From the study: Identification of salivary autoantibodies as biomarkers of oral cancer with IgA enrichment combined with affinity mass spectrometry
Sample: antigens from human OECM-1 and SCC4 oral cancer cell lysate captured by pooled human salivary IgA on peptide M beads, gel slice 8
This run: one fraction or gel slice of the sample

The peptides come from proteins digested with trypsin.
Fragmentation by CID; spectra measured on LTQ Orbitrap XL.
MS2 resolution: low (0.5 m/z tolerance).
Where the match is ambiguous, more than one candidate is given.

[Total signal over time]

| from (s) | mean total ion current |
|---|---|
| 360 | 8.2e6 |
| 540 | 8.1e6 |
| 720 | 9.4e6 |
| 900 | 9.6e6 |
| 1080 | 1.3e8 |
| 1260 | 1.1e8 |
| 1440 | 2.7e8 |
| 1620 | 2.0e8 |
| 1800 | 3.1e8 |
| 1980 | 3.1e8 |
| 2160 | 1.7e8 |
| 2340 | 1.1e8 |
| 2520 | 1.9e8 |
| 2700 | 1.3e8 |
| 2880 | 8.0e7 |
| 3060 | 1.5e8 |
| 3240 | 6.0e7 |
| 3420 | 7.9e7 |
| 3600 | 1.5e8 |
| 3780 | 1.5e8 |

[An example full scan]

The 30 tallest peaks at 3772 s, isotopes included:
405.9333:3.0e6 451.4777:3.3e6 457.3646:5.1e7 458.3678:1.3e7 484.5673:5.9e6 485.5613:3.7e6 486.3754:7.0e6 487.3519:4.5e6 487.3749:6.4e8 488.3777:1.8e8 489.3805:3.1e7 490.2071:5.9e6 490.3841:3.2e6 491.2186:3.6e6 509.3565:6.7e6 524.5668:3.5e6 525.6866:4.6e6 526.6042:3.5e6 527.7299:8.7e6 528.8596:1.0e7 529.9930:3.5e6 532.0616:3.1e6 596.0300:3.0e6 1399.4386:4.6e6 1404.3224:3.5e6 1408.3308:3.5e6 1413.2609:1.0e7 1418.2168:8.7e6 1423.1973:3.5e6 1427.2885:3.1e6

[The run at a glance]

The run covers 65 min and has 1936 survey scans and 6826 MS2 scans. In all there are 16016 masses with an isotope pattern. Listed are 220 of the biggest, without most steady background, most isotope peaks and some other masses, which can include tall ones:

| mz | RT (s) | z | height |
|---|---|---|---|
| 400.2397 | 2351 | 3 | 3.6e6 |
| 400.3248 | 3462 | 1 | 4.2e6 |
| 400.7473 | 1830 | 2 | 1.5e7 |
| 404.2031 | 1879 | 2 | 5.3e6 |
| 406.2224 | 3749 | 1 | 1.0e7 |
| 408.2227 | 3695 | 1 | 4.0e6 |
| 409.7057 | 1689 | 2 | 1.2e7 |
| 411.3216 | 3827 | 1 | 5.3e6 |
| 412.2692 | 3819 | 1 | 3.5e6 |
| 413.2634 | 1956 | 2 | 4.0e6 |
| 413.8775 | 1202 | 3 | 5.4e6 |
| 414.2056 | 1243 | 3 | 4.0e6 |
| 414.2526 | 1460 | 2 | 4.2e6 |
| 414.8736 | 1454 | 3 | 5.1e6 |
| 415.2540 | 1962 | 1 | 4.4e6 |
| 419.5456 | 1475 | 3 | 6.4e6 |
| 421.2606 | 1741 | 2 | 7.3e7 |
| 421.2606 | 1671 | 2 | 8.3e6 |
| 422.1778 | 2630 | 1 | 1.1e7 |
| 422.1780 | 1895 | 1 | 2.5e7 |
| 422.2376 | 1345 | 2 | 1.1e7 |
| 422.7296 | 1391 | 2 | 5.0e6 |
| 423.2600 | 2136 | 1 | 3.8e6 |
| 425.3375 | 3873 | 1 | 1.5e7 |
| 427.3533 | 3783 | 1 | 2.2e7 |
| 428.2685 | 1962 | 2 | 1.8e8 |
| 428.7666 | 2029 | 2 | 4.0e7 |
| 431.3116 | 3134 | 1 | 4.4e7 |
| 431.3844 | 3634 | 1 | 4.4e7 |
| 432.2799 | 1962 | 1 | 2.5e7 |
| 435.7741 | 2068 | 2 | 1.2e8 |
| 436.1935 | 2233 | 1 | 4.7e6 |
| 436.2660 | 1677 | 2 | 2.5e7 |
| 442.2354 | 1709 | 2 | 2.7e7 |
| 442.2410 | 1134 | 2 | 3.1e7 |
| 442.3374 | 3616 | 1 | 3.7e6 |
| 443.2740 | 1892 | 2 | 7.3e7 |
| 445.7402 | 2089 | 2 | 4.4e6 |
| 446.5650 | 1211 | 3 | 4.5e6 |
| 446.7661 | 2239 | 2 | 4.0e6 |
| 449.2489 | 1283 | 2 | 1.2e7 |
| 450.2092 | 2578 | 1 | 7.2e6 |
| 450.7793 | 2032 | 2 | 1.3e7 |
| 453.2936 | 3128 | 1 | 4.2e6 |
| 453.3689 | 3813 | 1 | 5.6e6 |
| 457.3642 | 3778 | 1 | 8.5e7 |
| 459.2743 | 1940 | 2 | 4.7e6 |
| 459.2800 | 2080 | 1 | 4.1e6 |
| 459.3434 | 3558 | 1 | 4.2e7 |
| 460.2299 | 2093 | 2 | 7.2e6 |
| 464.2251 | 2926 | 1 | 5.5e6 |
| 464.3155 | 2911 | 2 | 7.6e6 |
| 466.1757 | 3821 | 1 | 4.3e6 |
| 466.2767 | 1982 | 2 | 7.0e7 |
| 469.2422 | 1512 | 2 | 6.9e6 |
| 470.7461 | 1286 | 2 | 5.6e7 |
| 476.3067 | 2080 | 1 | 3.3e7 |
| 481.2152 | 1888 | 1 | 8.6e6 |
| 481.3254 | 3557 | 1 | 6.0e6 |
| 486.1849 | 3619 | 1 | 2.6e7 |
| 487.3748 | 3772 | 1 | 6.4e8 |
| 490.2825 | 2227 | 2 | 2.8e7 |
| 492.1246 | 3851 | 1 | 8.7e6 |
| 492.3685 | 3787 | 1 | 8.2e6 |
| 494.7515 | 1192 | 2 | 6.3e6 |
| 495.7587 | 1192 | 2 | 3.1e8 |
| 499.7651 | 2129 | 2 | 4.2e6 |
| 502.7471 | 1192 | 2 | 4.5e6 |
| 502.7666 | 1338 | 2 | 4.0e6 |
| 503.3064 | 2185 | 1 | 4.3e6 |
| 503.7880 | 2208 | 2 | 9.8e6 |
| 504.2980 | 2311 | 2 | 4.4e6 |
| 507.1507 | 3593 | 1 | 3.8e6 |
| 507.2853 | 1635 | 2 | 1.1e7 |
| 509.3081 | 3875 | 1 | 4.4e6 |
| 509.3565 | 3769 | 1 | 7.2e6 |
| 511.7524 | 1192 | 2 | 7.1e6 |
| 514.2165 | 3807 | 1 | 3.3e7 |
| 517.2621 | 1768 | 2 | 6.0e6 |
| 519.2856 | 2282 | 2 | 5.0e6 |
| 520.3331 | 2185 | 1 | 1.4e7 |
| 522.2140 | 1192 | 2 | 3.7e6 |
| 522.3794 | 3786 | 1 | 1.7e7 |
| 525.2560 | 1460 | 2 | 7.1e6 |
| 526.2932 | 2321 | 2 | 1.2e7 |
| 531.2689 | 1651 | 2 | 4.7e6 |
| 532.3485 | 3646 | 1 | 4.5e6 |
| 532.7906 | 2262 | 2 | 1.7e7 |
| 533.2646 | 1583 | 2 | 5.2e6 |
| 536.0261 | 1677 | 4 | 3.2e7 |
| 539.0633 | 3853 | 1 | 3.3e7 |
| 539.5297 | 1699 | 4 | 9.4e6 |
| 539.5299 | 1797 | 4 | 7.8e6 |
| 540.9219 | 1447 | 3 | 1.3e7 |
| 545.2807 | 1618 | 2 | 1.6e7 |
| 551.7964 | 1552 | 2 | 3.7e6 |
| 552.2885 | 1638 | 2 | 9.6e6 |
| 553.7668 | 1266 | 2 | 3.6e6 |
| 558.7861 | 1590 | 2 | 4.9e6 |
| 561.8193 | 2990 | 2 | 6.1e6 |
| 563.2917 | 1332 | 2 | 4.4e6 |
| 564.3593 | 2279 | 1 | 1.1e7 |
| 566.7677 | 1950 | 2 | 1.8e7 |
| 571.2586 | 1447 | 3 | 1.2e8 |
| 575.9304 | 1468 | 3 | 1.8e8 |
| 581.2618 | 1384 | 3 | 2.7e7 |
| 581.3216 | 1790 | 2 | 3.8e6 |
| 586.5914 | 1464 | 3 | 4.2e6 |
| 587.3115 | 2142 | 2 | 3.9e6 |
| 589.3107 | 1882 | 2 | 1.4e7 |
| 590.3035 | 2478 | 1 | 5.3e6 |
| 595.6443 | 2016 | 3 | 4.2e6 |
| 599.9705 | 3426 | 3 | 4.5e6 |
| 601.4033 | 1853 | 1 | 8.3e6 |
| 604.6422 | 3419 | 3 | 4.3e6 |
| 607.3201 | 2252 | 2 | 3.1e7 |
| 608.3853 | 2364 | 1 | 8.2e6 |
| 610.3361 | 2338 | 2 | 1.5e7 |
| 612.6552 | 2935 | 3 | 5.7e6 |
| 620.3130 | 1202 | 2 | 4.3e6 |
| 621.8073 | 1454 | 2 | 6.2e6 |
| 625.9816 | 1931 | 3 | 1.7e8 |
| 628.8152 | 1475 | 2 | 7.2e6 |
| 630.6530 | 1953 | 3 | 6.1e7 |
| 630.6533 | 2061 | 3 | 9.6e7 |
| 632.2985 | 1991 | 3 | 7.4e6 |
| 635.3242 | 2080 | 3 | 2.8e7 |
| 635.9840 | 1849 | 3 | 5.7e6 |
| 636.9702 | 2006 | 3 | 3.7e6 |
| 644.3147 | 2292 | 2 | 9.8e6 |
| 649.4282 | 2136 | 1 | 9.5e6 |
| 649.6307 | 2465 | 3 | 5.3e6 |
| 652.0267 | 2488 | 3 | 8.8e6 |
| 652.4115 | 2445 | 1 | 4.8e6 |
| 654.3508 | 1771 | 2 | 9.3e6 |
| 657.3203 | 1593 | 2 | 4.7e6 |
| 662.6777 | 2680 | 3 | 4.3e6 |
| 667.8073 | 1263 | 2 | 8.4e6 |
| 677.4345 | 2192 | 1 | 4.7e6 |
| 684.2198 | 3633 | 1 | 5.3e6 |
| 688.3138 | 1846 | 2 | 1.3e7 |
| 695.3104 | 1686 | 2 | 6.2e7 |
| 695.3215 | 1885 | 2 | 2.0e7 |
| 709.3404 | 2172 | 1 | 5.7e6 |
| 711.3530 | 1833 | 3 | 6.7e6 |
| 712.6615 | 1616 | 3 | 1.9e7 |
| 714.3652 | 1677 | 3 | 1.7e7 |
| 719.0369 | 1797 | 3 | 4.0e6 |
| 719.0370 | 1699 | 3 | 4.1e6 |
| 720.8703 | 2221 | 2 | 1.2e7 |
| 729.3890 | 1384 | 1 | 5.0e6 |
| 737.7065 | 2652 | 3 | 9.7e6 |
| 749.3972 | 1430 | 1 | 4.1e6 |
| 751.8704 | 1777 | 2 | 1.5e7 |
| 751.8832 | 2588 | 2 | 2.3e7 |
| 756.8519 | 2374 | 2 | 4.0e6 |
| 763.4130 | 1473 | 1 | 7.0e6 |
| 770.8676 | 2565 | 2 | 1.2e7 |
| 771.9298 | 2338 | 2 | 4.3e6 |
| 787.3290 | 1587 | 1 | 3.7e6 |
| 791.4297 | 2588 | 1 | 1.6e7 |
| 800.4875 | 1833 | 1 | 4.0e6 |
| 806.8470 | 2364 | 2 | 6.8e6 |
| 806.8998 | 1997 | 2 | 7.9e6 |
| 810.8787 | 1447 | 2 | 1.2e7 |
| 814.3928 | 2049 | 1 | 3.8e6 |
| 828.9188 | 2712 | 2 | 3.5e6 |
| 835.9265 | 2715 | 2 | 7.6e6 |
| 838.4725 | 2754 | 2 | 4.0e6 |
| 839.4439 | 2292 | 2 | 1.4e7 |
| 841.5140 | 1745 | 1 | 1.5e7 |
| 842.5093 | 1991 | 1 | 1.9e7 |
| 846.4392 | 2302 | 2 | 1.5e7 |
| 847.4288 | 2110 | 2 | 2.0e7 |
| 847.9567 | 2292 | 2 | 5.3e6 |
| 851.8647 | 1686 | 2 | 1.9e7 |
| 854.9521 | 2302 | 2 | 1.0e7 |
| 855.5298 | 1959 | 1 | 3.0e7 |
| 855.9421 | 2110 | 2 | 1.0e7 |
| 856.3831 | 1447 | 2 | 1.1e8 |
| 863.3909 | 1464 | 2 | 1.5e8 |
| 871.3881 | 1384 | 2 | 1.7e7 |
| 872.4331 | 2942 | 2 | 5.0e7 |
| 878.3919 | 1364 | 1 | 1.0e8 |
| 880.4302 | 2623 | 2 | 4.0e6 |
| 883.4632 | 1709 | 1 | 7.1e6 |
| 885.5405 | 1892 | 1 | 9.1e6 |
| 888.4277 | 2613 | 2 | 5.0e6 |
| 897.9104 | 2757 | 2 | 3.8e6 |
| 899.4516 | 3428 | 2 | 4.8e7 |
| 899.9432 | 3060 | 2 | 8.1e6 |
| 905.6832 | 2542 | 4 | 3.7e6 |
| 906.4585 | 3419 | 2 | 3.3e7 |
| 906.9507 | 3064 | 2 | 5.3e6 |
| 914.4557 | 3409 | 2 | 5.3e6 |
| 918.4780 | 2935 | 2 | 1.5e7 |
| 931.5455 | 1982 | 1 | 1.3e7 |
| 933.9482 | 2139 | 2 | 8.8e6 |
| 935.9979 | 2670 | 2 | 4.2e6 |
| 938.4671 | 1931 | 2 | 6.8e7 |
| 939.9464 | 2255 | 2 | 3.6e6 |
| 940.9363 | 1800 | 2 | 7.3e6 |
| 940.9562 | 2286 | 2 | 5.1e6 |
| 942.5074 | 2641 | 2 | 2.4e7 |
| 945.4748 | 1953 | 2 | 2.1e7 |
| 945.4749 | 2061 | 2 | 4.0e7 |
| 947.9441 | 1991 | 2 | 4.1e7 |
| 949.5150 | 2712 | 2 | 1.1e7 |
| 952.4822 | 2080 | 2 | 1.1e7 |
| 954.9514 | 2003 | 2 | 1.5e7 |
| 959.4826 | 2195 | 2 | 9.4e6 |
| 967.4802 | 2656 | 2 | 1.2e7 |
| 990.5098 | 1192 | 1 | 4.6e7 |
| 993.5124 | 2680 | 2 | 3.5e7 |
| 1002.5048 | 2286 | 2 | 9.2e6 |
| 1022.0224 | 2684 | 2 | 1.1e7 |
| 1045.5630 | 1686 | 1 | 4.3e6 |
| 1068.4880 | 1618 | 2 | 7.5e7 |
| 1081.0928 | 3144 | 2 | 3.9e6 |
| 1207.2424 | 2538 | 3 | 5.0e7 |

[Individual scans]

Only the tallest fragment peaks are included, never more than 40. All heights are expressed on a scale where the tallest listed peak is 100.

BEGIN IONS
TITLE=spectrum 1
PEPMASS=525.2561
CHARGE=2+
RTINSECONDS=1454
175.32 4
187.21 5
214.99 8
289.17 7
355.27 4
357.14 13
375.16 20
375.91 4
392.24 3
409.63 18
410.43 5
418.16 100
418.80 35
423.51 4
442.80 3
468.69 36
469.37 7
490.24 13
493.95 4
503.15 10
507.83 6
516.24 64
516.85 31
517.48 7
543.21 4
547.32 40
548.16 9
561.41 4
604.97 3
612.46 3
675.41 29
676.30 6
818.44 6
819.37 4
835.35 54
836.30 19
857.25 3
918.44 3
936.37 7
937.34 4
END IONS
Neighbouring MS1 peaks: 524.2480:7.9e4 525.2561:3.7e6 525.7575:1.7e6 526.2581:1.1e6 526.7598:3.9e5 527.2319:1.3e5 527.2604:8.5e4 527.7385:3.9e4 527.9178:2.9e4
Ions assigned: 175.32 = y1, 490.24 = y4, 547.32 = y5, 675.41 = y6, 835.35 = y7, 418.16 = y7^2+, 936.37 = y8, 468.69 = y8^2+, 214.99 = b2, 503.15 = b4, 818.44 = y7-NH3, 918.44 = y8-H2O, 357.14 = b3-H2O, 543.21 = b5-NH3, 857.25 = b8-H2O, 187.21 = a2, 375.16 = b3 or y3, 409.63 = y7-H2O^2+ or y7-NH3^2+, 516.24 = prec-H2O^2+, 548.16 = y5 isotope, 676.30 = y6 isotope, 836.30 = y7 isotope, 937.34 = y8 isotope
Potential peptides: {"ITC(cam)QGDSLR": "99%"}
From: Immunoglobulin lambda variable 3-19 (IGLV3-19, P01714)

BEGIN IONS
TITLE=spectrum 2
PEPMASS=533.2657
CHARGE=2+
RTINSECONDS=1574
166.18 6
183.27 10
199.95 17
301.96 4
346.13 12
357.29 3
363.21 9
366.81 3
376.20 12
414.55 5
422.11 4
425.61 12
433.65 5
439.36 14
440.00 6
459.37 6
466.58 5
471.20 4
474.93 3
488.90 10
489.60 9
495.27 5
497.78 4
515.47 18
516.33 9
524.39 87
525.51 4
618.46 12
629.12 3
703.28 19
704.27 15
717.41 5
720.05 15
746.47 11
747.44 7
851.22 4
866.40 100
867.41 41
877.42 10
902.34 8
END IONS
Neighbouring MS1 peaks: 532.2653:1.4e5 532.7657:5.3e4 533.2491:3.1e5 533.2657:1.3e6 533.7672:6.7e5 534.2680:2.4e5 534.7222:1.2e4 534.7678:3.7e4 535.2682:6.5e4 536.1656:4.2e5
Ions assigned: 459.37 = y4, 703.28 = y6, 866.40 = y7, 433.65 = y7^2+, 497.78 = y8^2+, 199.95 = b2, 363.21 = b3, 720.05 = b6, 488.90 = y8-H2O^2+, 902.34 = b8-NH3, 346.13 = y3 or b3-NH3, 524.39 = prec-H2O^2+, 867.41 = y7 isotope
Potential peptides: {"AQYEDIAQK": "95%"}
From: Keratin, type II cytoskeletal 1 (KRT1, P04264) (or a close relative), a common contaminant

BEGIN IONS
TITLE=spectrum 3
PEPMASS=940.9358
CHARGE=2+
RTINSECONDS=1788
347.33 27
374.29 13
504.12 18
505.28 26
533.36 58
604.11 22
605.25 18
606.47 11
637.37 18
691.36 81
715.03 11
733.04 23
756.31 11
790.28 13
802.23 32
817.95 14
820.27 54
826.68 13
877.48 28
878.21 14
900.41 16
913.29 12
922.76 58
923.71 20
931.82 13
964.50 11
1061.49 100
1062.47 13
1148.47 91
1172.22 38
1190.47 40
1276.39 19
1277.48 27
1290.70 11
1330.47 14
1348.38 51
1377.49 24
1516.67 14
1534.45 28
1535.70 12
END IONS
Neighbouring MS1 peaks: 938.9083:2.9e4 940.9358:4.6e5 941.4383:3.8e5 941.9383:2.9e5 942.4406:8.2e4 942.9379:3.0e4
Ions assigned: 347.33 = y3, 533.36 = y5, 604.11 = y6, 691.36 = y7, 790.28 = y8, 877.48 = y9, 964.50 = y10, 1061.49 = y11, 1148.47 = y12, 1276.39 = y13, 1377.49 = y14, 826.68 = y16^2+, 504.12 = b4, 733.04 = b6, 820.27 = b7, 1190.47 = b11, 1277.48 = b12, 1348.38 = b13, 1534.45 = b15, 817.95 = y16-H2O^2+, 715.03 = b6-H2O, 802.23 = b7-H2O, 900.41 = b8-NH3, 1330.47 = b13-H2O, 1516.67 = b15-H2O, 931.82 = prec-H2O^2+, 1062.47 = y11 isotope
Potential peptides: {"DIQM(ox)TQSPSSVSASVGDR": "99%"}
From: Immunoglobulin kappa variable 1D-12 (IGKV1D-12, P01611) (or a close relative)

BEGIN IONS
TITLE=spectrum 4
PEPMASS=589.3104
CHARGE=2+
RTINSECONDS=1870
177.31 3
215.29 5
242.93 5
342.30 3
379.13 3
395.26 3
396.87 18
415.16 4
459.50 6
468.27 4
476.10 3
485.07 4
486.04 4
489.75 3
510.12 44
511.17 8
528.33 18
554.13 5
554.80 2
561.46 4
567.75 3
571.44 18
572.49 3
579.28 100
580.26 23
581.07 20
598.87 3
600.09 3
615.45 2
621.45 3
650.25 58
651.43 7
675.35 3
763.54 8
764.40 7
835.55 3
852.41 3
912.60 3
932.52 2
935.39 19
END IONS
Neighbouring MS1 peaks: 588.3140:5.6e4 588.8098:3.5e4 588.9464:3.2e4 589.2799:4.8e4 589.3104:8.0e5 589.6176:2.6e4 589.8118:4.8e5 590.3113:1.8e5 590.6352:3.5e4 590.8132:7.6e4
Ions assigned: 395.26 = y3, 579.28 = y5, 650.25 = y6, 763.54 = y7, 935.39 = y9, 468.27 = y9^2+, 242.93 = b2, 415.16 = b4, 528.33 = b5, 510.12 = b5-H2O, 511.17 = b5-H2O isotope, 651.43 = y6 isotope
Potential peptides: {"EITALAPSTM(ox)K": "99%"}
From: Actin, cytoplasmic 2 (ACTG1, P63261) (or a close relative)

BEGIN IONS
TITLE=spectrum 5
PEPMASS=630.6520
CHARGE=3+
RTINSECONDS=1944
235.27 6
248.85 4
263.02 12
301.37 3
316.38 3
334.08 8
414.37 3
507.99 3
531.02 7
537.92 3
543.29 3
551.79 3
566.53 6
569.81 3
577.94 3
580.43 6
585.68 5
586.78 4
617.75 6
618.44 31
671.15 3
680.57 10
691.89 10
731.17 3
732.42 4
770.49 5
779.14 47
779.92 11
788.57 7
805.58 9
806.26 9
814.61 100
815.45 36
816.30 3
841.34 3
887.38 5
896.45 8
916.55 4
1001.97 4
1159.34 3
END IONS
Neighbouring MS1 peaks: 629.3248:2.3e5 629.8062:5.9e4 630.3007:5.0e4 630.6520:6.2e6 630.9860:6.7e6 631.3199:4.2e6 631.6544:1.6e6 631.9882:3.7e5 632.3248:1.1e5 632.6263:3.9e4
Ions assigned: 618.44 = y6, 788.57 = y8, 916.55 = y9, 577.94 = y11^2+, 691.89 = y13^2+, 779.14 = y14^2+, 814.61 = y15^2+, 263.02 = b2, 334.08 = b3, 551.79 = b9^2+, 1159.34 = b10, 580.43 = b10^2+, 680.57 = b12^2+, 805.58 = y15-H2O^2+, 806.26 = y15-NH3^2+
Potential peptides: {"VYAC(pam)EVTHQGLSSPVTK": "90%"}
From: Immunoglobulin kappa light chain (P0DOX7) (or a close relative)

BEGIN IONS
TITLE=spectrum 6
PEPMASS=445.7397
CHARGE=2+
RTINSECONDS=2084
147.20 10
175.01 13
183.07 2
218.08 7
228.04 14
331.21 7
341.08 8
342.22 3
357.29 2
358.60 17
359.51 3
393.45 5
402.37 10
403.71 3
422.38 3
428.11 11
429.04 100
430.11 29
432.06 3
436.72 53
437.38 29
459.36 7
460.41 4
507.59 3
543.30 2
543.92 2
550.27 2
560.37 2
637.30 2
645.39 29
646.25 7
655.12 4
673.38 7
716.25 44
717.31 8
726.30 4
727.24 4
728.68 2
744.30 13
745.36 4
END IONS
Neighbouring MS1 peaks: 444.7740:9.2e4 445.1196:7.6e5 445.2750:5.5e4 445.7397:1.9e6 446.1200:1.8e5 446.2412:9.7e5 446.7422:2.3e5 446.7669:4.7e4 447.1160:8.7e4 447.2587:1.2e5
Ions assigned: 331.21 = y3, 459.36 = y4, 645.39 = y5, 716.25 = y6, 358.60 = y6^2+, 402.37 = y7^2+, 175.01 = b2, 432.06 = b4, 560.37 = b5, 673.38 = b6, 744.30 = b7, 228.04 = b3-H2O, 543.30 = b5-NH3, 726.30 = b7-H2O, 147.20 = y1 or a2, 436.72 = prec-H2O^2+, 646.25 = y5 isotope, 717.31 = y6 isotope, 745.36 = b7 isotope
Potential peptides: {"SSAWQLAK": "99%"}
From: BPI fold-containing family A member 2 (BPIFA2, Q96DR5)

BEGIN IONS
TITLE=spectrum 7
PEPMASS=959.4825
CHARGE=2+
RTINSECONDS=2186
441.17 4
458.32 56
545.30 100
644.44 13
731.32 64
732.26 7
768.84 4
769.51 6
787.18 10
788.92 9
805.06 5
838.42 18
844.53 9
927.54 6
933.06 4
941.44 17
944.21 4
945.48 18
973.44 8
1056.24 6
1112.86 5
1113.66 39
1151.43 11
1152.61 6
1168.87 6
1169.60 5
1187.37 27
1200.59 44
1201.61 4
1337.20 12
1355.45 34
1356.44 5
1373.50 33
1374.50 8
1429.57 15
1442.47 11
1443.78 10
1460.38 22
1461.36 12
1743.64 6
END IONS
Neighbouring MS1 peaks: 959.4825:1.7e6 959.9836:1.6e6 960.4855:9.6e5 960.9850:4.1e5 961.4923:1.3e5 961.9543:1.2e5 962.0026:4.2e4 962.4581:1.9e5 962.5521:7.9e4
Ions assigned: 458.32 = y4, 545.30 = y5, 644.44 = y6, 731.32 = y7, 844.53 = y8, 945.48 = y9, 1113.66 = y11, 1200.59 = y12, 1429.57 = y14, 788.92 = y15^2+, 838.42 = y16^2+, 973.44 = b9, 1187.37 = b11, 1373.50 = b13, 1743.64 = b17, 441.17 = y4-NH3, 927.54 = y9-H2O, 787.18 = b7-H2O, 1169.60 = b11-H2O, 1443.78 = b14-NH3, 732.26 = y7 isotope, 1201.61 = y12 isotope, 1374.50 = b13 isotope
Potential peptides: {"EIVM(ox)TQSPATLSVSPGER": "99%"}
From: Immunoglobulin kappa variable 3D-15 (IGKV3D-15, A0A087WSY6) (or a close relative)

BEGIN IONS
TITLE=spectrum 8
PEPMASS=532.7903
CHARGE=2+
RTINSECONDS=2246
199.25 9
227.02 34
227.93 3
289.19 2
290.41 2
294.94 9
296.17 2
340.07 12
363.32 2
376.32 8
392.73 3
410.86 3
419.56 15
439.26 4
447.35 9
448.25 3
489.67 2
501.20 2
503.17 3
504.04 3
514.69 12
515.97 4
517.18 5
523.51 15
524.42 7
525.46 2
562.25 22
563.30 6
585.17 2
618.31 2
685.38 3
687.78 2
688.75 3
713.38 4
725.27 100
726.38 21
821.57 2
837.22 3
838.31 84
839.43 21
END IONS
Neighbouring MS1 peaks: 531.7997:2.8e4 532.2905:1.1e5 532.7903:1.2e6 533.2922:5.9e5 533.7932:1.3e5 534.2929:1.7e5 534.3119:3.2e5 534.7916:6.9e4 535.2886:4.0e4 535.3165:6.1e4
Ions assigned: 289.19 = y2, 376.32 = y3, 447.35 = y4, 562.25 = y5, 725.27 = y6, 838.31 = y7, 419.56 = y7^2+, 227.02 = b2, 340.07 = b3, 503.17 = b4, 618.31 = b5, 199.25 = a2, 523.51 = prec-H2O^2+, 448.25 = y4 isotope, 563.30 = y5 isotope, 726.38 = y6 isotope, 839.43 = y7 isotope
Potential peptides: {"LLIYDASNR": "99%"}
From: Immunoglobulin kappa variable 3D-11 (IGKV3D-11, A0A0A0MRZ8) (or a close relative)

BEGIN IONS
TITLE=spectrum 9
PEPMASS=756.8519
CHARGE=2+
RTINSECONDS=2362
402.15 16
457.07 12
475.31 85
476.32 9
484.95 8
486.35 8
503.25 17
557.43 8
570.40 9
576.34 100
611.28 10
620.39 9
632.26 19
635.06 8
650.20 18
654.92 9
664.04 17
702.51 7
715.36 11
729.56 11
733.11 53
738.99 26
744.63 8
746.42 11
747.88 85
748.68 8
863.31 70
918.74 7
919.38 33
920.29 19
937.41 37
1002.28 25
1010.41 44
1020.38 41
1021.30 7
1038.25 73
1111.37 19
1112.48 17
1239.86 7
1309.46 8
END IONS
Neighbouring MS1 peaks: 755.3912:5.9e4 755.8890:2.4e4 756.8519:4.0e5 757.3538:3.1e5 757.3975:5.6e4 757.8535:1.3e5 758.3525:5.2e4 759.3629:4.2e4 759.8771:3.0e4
Ions assigned: 475.31 = y5, 576.34 = y6, 863.31 = y8, 1010.41 = y9, 1111.37 = y10, 620.39 = y12^2+, 664.04 = y13^2+, 402.15 = b5, 503.25 = b6, 650.20 = b7, 937.41 = b9, 1038.25 = b10, 1309.46 = b13, 457.07 = y5-H2O, 611.28 = y12-H2O^2+, 654.92 = y13-H2O^2+, 484.95 = b6-H2O, 632.26 = b7-H2O, 919.38 = b9-H2O, 1020.38 = b10-H2O, 747.88 = prec-H2O^2+, 476.32 = y5 isotope, 920.29 = b9-H2O isotope, 1021.30 = b10-H2O isotope, 1112.48 = y10 isotope
Potential peptides: {"DASGATFTWTPSSGK": "99%"}
From: Immunoglobulin heavy constant alpha 2 (IGHA2, P01877) (or a close relative)

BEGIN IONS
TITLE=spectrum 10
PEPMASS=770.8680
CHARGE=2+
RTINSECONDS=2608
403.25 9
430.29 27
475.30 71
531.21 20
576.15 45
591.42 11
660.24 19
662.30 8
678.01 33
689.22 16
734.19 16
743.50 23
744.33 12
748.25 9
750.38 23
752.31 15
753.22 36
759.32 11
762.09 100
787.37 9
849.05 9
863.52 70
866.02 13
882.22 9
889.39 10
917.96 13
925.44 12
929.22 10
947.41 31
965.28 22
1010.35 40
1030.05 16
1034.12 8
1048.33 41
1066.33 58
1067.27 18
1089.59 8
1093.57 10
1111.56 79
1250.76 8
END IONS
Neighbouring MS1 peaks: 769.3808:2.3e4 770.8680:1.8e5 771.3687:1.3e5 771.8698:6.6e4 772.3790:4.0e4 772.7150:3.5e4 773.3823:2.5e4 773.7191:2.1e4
Ions assigned: 475.30 = y5, 576.15 = y6, 863.52 = y8, 1010.35 = y9, 1111.56 = y10, 430.29 = b5, 531.21 = b6, 965.28 = b9, 1066.33 = b10, 660.24 = b7-H2O, 1048.33 = b10-H2O, 678.01 = b7 or y13^2+, 1067.27 = b10 isotope
Potential peptides: {"DASGVTFTWTPSSGK": "99%"}
From: Immunoglobulin heavy constant alpha 1 (IGHA1, P01876)

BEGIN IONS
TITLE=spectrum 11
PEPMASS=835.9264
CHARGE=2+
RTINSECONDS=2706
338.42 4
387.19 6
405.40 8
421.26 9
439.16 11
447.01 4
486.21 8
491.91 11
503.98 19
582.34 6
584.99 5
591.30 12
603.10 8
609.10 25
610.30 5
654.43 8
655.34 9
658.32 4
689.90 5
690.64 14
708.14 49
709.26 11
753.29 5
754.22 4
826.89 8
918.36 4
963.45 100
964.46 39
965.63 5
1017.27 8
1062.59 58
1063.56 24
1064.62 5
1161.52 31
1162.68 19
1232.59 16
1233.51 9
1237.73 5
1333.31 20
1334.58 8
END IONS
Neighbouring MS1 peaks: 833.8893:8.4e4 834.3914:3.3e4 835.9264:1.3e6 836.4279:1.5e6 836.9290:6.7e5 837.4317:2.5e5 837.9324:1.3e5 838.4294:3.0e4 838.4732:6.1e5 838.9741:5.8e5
Ions assigned: 654.43 = y6, 753.29 = y7, 963.45 = y9, 1062.59 = y10, 1161.52 = y11, 1232.59 = y12, 439.16 = b3, 609.10 = b5, 708.14 = b6, 918.36 = b8, 1017.27 = b9, 1237.73 = b11, 658.32 = y13-H2O^2+, 421.26 = b3-H2O, 491.91 = b4-H2O, 591.30 = b5-H2O, 826.89 = prec-H2O^2+, 709.26 = b6 isotope, 964.46 = y9 isotope, 1063.56 = y10 isotope, 1162.68 = y11 isotope, 1233.51 = y12 isotope
Potential peptides: {"C(pam)YTAVVPLVYGGETK": "75%"}
From: Immunoglobulin J chain (JCHAIN, P01591), if the peptide is right

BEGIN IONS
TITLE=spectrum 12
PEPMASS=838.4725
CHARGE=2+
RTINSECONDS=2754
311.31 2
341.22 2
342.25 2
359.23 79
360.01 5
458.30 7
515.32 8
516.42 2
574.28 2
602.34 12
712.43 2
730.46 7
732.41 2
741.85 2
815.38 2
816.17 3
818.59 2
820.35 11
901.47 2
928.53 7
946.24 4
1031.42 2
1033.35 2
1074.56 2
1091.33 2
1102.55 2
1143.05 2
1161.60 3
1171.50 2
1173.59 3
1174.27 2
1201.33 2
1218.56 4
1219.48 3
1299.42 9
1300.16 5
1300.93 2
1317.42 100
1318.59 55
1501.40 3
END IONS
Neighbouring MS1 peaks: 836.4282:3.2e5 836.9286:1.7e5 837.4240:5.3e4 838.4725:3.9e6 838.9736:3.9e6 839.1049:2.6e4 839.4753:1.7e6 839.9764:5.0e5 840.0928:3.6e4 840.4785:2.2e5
Ions assigned: 359.23 = y3, 458.30 = y4, 515.32 = y5, 602.34 = y6, 730.46 = y7, 1173.59 = y12, 574.28 = b5, 732.41 = b7, 1074.56 = b10, 1161.60 = b11, 1218.56 = b12, 1317.42 = b13, 928.53 = b9-H2O, 1299.42 = b13-H2O, 1219.48 = b12 isotope, 1318.59 = b13 isotope
Potential peptides: {"LLIYAASTLQSGVPSR": "99%"}
From: Immunoglobulin kappa variable 1-27 (IGKV1-27, A0A075B6S5) (or a close relative)

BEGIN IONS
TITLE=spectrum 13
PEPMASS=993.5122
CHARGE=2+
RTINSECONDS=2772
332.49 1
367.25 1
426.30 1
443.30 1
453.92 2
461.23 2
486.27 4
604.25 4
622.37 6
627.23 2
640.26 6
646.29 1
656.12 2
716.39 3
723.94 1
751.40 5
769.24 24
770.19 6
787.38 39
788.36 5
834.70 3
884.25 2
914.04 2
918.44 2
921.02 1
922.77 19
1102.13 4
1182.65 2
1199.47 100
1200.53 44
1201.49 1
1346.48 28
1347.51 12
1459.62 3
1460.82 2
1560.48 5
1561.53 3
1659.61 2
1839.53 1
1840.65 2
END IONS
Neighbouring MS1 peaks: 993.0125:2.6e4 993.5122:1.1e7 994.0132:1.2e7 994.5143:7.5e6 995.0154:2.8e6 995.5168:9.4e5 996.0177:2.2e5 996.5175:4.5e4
Ions assigned: 918.44 = y8, 1102.13 = y10, 1199.47 = y11, 1346.48 = y12, 1459.62 = y13, 1560.48 = y14, 1659.61 = y15, 922.77 = y17^2+, 640.26 = b7, 787.38 = b8, 884.25 = b9, 622.37 = b7-H2O, 769.24 = b8-H2O, 770.19 = b8-H2O isotope, 788.36 = b8 isotope, 1200.53 = y11 isotope, 1347.51 = y12 isotope, 1561.53 = y14 isotope
Potential peptides: {"AAPSVTLFPPSSEELQANK": "99%"}
From: Immunoglobulin lambda constant 2 (IGLC2, P0DOY2) (or a close relative)

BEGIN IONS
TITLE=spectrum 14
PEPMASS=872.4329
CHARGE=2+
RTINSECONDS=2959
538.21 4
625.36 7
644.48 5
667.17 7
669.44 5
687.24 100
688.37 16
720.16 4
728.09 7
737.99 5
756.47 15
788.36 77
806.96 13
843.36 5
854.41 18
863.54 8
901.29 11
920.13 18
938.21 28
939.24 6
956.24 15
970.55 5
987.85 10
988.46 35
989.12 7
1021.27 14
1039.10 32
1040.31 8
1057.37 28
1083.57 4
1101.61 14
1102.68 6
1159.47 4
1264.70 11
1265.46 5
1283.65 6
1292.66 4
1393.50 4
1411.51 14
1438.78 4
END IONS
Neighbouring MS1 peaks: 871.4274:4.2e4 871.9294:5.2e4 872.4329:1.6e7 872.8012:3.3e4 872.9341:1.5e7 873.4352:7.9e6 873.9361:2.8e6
Ions assigned: 687.24 = y5, 788.36 = y6, 901.29 = y7, 988.46 = y8, 1101.61 = y9, 1264.70 = y10, 1438.78 = y12, 756.47 = b7, 843.36 = b8, 956.24 = b9, 1057.37 = b10, 1283.65 = b12, 1411.51 = b13, 669.44 = y5-H2O, 970.55 = y8-H2O, 1083.57 = y9-H2O, 625.36 = b6-H2O, 938.21 = b9-H2O, 1393.50 = b13-H2O, 863.54 = prec-H2O^2+, 688.37 = y5 isotope, 939.24 = b9-H2O isotope, 1102.68 = y9 isotope
Potential peptides: {"YAASSYLSLTPEQWK": "99%"}
From: Immunoglobulin lambda-1 light chain (P0DOX8) (or a close relative)

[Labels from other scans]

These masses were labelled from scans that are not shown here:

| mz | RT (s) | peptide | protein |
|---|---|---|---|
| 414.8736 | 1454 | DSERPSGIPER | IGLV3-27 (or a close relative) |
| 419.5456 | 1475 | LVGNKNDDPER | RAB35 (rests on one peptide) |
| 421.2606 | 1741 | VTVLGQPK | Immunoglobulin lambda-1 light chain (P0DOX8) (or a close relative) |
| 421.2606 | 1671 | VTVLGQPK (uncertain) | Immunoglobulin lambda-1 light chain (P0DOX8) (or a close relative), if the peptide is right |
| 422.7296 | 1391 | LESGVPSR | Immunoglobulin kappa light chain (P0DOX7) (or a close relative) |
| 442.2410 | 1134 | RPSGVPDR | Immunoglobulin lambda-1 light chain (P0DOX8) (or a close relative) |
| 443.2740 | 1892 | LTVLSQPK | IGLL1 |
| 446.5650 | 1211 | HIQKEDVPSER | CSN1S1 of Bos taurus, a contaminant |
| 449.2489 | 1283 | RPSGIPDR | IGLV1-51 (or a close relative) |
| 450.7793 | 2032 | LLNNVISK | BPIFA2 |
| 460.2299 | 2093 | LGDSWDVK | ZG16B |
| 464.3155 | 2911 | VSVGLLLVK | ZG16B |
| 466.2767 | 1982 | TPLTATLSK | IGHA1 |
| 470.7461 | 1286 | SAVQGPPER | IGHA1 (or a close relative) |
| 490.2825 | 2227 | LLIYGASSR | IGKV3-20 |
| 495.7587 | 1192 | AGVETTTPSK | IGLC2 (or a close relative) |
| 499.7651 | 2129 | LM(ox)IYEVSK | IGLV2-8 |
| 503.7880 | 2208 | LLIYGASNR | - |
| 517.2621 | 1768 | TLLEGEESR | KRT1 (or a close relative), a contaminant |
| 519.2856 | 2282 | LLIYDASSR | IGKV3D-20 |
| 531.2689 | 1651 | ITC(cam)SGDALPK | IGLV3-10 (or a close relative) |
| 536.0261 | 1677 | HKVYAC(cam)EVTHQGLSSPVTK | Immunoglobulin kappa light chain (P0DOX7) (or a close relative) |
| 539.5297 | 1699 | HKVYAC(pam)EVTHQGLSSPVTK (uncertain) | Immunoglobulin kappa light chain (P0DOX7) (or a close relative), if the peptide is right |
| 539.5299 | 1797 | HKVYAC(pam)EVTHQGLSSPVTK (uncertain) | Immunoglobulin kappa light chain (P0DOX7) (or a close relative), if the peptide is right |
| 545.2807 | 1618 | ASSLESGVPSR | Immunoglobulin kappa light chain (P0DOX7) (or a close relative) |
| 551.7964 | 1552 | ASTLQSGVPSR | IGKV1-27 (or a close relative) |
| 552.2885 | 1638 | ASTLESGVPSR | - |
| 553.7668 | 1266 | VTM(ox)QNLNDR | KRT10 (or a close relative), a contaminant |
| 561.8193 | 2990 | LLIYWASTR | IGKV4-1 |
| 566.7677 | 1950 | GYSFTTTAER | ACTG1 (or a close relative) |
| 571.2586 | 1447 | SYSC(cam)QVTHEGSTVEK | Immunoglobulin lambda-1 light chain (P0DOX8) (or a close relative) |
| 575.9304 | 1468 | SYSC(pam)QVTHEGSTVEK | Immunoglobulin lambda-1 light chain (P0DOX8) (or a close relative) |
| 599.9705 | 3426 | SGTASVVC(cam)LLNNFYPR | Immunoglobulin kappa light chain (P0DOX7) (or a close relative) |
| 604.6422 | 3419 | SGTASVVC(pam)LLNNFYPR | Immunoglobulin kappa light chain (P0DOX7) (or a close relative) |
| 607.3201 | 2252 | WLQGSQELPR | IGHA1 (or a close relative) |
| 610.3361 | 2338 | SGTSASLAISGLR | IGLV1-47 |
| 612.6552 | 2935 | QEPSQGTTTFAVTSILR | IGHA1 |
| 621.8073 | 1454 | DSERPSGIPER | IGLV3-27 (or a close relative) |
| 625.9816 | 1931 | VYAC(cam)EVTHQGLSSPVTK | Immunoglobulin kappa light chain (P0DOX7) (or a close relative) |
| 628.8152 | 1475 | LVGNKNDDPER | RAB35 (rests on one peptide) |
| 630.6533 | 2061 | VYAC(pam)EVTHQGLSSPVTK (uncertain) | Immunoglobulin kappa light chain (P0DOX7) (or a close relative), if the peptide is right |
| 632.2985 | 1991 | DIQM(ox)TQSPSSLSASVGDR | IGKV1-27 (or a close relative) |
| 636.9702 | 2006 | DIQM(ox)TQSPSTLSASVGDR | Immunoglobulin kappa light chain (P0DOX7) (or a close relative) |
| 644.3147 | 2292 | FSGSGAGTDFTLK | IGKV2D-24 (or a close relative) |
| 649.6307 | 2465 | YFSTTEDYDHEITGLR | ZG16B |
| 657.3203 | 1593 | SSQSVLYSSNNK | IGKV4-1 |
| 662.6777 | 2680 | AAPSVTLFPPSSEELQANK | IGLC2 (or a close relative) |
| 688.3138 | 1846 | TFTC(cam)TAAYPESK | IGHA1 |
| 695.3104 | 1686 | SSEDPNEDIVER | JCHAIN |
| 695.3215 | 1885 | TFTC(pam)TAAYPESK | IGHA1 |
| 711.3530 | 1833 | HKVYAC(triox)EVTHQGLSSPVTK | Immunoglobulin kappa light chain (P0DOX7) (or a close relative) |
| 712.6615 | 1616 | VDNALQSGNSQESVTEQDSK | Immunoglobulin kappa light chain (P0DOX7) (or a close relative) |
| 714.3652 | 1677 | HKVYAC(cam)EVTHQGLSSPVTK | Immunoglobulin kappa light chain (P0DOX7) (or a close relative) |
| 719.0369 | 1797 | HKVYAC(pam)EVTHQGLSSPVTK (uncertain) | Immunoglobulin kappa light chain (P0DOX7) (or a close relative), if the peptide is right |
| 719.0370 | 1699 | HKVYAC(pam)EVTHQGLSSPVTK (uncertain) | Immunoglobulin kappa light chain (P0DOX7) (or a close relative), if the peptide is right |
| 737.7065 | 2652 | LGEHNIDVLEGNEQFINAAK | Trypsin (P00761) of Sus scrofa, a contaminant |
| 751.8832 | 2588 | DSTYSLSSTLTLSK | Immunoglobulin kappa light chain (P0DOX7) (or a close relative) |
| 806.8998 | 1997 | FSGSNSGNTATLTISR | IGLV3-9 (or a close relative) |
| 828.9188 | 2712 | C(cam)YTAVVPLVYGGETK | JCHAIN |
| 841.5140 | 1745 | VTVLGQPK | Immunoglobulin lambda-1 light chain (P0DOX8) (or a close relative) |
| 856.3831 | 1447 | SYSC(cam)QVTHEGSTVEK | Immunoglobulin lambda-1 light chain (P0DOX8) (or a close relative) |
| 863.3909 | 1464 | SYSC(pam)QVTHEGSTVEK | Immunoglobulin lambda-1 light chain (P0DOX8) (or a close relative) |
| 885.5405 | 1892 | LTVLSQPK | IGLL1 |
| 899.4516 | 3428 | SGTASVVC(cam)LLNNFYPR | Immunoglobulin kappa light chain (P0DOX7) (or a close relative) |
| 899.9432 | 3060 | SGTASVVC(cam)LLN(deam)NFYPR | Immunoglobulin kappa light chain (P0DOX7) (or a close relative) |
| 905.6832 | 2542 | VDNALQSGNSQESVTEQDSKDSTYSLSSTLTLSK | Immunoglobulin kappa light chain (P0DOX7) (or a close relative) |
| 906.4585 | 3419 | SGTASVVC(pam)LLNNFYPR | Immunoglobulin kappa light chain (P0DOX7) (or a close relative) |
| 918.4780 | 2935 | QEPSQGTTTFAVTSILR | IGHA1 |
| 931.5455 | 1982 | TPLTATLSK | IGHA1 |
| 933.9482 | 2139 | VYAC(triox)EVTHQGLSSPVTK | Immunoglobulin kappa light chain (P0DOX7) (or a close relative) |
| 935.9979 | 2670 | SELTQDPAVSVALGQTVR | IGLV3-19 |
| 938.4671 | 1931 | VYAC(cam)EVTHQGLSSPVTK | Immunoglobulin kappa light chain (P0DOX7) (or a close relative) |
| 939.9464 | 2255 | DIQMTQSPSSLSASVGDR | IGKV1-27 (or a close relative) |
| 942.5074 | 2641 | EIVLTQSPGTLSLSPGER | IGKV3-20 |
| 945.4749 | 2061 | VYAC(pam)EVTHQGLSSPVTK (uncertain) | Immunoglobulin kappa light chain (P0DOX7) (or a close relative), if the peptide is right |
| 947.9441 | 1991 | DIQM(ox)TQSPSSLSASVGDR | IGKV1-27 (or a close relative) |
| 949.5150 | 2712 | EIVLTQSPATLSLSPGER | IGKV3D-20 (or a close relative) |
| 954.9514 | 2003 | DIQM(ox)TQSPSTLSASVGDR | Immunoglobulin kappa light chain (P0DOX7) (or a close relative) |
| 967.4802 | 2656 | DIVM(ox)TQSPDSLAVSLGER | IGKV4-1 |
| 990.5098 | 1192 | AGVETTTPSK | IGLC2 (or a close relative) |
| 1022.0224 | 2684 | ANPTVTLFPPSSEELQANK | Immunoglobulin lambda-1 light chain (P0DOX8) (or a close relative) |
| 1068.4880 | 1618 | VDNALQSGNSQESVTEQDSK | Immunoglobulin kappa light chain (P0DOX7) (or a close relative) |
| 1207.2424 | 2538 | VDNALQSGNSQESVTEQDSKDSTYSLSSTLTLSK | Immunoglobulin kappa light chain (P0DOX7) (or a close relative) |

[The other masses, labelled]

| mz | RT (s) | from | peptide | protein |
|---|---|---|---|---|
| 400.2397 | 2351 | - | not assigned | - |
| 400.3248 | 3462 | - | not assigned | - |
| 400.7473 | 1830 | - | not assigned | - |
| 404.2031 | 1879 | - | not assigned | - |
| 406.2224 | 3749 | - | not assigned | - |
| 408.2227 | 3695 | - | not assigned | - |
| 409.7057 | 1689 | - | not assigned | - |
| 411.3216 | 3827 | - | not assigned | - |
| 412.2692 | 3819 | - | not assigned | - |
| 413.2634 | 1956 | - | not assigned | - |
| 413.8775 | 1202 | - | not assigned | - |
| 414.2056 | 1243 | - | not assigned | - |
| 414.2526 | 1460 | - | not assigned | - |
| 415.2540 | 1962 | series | probably a PEG-type polymer or detergent, in a series with steps of C2H4O | - |
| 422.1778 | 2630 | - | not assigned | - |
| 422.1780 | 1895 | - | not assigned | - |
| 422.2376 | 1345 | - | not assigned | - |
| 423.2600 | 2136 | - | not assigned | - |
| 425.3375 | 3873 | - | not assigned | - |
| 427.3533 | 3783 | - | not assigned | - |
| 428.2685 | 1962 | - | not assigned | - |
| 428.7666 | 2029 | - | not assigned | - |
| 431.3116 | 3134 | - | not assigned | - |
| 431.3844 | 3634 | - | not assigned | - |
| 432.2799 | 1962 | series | probably a PEG-type polymer or detergent, in a series with steps of C2H4O | - |
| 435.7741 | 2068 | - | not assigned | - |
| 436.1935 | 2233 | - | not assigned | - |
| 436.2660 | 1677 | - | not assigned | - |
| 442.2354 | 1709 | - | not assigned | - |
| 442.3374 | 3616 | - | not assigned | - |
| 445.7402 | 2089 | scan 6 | SSAWQLAK | BPIFA2 |
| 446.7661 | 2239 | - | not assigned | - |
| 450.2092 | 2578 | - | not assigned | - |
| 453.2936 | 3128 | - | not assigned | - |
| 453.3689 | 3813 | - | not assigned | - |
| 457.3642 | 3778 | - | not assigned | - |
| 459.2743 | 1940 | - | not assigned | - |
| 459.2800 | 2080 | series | probably a PEG-type polymer or detergent, in a series with steps of C2H4O | - |
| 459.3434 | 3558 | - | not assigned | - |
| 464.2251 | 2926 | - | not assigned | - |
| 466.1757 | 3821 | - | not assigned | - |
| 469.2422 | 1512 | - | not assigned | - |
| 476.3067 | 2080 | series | probably a PEG-type polymer or detergent, in a series with steps of C2H4O | - |
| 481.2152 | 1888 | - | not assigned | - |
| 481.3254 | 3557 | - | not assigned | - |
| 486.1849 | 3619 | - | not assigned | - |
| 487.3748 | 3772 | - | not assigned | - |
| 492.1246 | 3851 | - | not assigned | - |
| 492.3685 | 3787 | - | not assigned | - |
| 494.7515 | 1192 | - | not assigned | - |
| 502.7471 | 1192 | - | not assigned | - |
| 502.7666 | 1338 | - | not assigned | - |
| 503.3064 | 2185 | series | probably a PEG-type polymer or detergent, in a series with steps of C2H4O | - |
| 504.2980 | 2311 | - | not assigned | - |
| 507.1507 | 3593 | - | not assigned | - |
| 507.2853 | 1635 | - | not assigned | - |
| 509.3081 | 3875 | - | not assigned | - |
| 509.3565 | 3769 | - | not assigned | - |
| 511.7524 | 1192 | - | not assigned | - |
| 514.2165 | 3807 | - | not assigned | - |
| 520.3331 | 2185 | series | probably a PEG-type polymer or detergent, in a series with steps of C2H4O | - |
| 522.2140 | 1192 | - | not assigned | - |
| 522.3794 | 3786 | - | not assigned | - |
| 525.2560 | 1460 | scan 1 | ITC(cam)QGDSLR | IGLV3-19 |
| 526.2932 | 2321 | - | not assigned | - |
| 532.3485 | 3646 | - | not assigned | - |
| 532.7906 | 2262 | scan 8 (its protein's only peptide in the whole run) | LLIYDASNR | IGKV3D-11 (or a close relative) (rests on one peptide) |
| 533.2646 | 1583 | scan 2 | AQYEDIAQK | KRT1 (or a close relative), a contaminant |
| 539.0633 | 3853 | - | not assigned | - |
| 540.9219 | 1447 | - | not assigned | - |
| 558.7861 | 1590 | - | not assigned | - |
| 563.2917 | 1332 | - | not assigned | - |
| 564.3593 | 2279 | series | probably a PEG-type polymer or detergent, in a series with steps of C2H4O | - |
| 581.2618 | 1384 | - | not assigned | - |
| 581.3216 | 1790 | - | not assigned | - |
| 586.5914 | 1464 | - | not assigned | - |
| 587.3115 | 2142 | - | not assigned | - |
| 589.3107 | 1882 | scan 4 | EITALAPSTM(ox)K | ACTG1 (or a close relative) |
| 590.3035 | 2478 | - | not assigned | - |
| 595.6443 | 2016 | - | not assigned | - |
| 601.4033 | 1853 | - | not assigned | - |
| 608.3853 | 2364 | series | probably a PEG-type polymer or detergent, in a series with steps of C2H4O | - |
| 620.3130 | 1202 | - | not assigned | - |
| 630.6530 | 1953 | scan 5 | VYAC(pam)EVTHQGLSSPVTK | Immunoglobulin kappa light chain (P0DOX7) (or a close relative) |
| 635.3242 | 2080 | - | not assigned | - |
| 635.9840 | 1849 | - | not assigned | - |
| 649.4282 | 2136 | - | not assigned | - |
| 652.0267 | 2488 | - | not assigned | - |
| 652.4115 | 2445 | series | probably a PEG-type polymer or detergent, in a series with steps of C2H4O | - |
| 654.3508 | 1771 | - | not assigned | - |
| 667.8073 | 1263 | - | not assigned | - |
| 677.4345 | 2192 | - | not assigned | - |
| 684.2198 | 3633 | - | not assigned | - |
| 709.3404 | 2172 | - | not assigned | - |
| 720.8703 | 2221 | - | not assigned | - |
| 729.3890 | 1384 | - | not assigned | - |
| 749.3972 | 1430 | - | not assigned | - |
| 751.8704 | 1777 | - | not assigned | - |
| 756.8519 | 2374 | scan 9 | DASGATFTWTPSSGK | IGHA2 (or a close relative) |
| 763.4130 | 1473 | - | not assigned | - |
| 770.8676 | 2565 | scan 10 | DASGVTFTWTPSSGK | IGHA1 |
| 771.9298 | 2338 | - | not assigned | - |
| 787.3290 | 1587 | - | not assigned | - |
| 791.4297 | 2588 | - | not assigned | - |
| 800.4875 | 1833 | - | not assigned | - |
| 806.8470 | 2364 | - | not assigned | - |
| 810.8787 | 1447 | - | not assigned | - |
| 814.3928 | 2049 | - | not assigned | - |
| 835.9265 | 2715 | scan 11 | C(pam)YTAVVPLVYGGETK (uncertain) | JCHAIN, if the peptide is right |
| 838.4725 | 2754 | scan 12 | LLIYAASTLQSGVPSR | IGKV1-27 (or a close relative) |
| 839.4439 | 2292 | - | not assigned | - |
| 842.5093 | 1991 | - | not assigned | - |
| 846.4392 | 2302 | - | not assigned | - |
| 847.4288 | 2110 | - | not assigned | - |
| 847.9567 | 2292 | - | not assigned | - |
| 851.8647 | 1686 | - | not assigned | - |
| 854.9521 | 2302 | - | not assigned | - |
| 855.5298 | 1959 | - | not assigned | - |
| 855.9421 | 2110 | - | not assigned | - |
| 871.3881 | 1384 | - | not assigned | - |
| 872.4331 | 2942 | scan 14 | YAASSYLSLTPEQWK | Immunoglobulin lambda-1 light chain (P0DOX8) (or a close relative) |
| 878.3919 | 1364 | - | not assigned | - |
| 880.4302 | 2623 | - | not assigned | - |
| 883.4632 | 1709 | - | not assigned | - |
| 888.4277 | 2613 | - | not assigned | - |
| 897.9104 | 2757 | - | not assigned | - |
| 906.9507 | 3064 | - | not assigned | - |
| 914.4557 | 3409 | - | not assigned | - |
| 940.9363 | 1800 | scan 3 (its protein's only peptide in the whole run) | DIQM(ox)TQSPSSVSASVGDR | IGKV1D-12 (or a close relative) (rests on one peptide) |
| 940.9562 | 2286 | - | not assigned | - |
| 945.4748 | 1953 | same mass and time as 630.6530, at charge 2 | VYAC(pam)EVTHQGLSSPVTK | Immunoglobulin kappa light chain (P0DOX7) (or a close relative) |
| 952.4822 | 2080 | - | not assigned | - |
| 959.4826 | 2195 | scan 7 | EIVM(ox)TQSPATLSVSPGER | IGKV3D-15 (or a close relative) |
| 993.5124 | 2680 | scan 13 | AAPSVTLFPPSSEELQANK | IGLC2 (or a close relative) |
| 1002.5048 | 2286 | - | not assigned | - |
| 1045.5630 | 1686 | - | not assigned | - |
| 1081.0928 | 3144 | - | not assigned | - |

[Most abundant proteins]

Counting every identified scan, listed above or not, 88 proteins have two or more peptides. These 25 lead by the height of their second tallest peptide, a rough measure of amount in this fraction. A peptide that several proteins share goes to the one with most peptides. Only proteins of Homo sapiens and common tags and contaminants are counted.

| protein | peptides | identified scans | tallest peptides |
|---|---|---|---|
| Immunoglobulin kappa light chain (P0DOX7) | 39 | 366 | 1.7e8 7.5e7 5.5e7 |
| Immunoglobulin lambda-1 light chain (P0DOX8) (or a close relative) | 17 | 171 | 1.8e8 7.3e7 5.0e7 |
| Trypsin (P00761, Sus scrofa), a common contaminant | 6 | 49 | 1.5e8 6.8e7 9.7e6 |
| Immunoglobulin heavy constant alpha 1 (IGHA1, P01876) | 15 | 81 | 7.0e7 5.6e7 3.1e7 |
| Immunoglobulin lambda constant 2 (IGLC2, P0DOY2) (or a close relative) | 6 | 90 | 3.1e8 3.5e7 2.7e6 |
| Immunoglobulin kappa variable 3-20 (IGKV3-20, P01619) | 8 | 36 | 2.8e7 2.4e7 1.2e7 |
| Actin, cytoplasmic 2 (ACTG1, P63261) | 21 | 70 | 1.8e7 1.4e7 8.8e6 |
| Immunoglobulin kappa variable 2D-28 (IGKV2D-28, P01615) | 4 | 15 | 4.3e7 8.9e6 3.0e5 |
| Immunoglobulin lambda variable 3-9 (IGLV3-9, A0A075B6K5) (or a close relative) | 4 | 10 | 1.7e7 7.9e6 2.3e6 |
| Immunoglobulin J chain (JCHAIN, P01591) | 6 | 32 | 6.2e7 7.6e6 3.6e6 |
| Pancreatic adenocarcinoma up-regulated factor (ZG16B, Q96DA0) | 7 | 23 | 7.6e6 7.2e6 5.3e6 |
| Immunoglobulin kappa variable 4-1 (IGKV4-1, P06312) | 4 | 23 | 1.2e7 6.1e6 4.7e6 |
| Keratin, type II cytoskeletal 1 (KRT1, P04264), a common contaminant | 24 | 53 | 6.0e6 5.2e6 3.5e6 |
| Immunoglobulin kappa variable 3D-20 (IGKV3D-20, A0A0C4DH25) | 3 | 12 | 1.1e7 5.0e6 2.2e5 |
| BPI fold-containing family A member 2 (BPIFA2, Q96DR5) | 11 | 21 | 1.3e7 4.4e6 3.3e6 |
| Immunoglobulin lambda variable 3-19 (IGLV3-19, P01714) | 4 | 12 | 7.1e6 4.2e6 3.8e5 |
| Immunoglobulin kappa variable 1-27 (IGKV1-27, A0A075B6S5) (or a close relative) | 8 | 34 | 4.1e7 4.0e6 3.7e6 |
| Keratin, type I cytoskeletal 10 (KRT10, P13645), a common contaminant | 13 | 25 | 3.6e6 3.5e6 2.4e6 |
| Immunoglobulin lambda variable 7-43 (IGLV7-43, P04211) | 3 | 6 | 1.2e7 3.3e6 6.2e5 |
| Keratin, type I cytoskeletal 9 (KRT9, P35527), a common contaminant | 15 | 24 | 3.3e6 3.1e6 1.7e6 |
| Immunoglobulin lambda variable 1-51 (IGLV1-51, P01701) | 4 | 6 | 1.2e7 2.6e6 1.5e6 |
| Immunoglobulin kappa variable 1-6 (IGKV1-6, A0A0C4DH72) | 4 | 12 | 3.1e6 2.5e6 1.8e6 |
| Immunoglobulin lambda variable 1-47 (IGLV1-47, P01700) | 4 | 9 | 1.5e7 1.9e6 1.6e6 |
| Keratin, type II cytoskeletal 2 epidermal (KRT2, P35908), a common contaminant | 14 | 27 | 1.9e6 1.8e6 5.9e5 |
| Immunoglobulin lambda variable 3-27 (IGLV3-27, P01718) | 3 | 6 | 6.2e6 1.7e6 3.8e5 |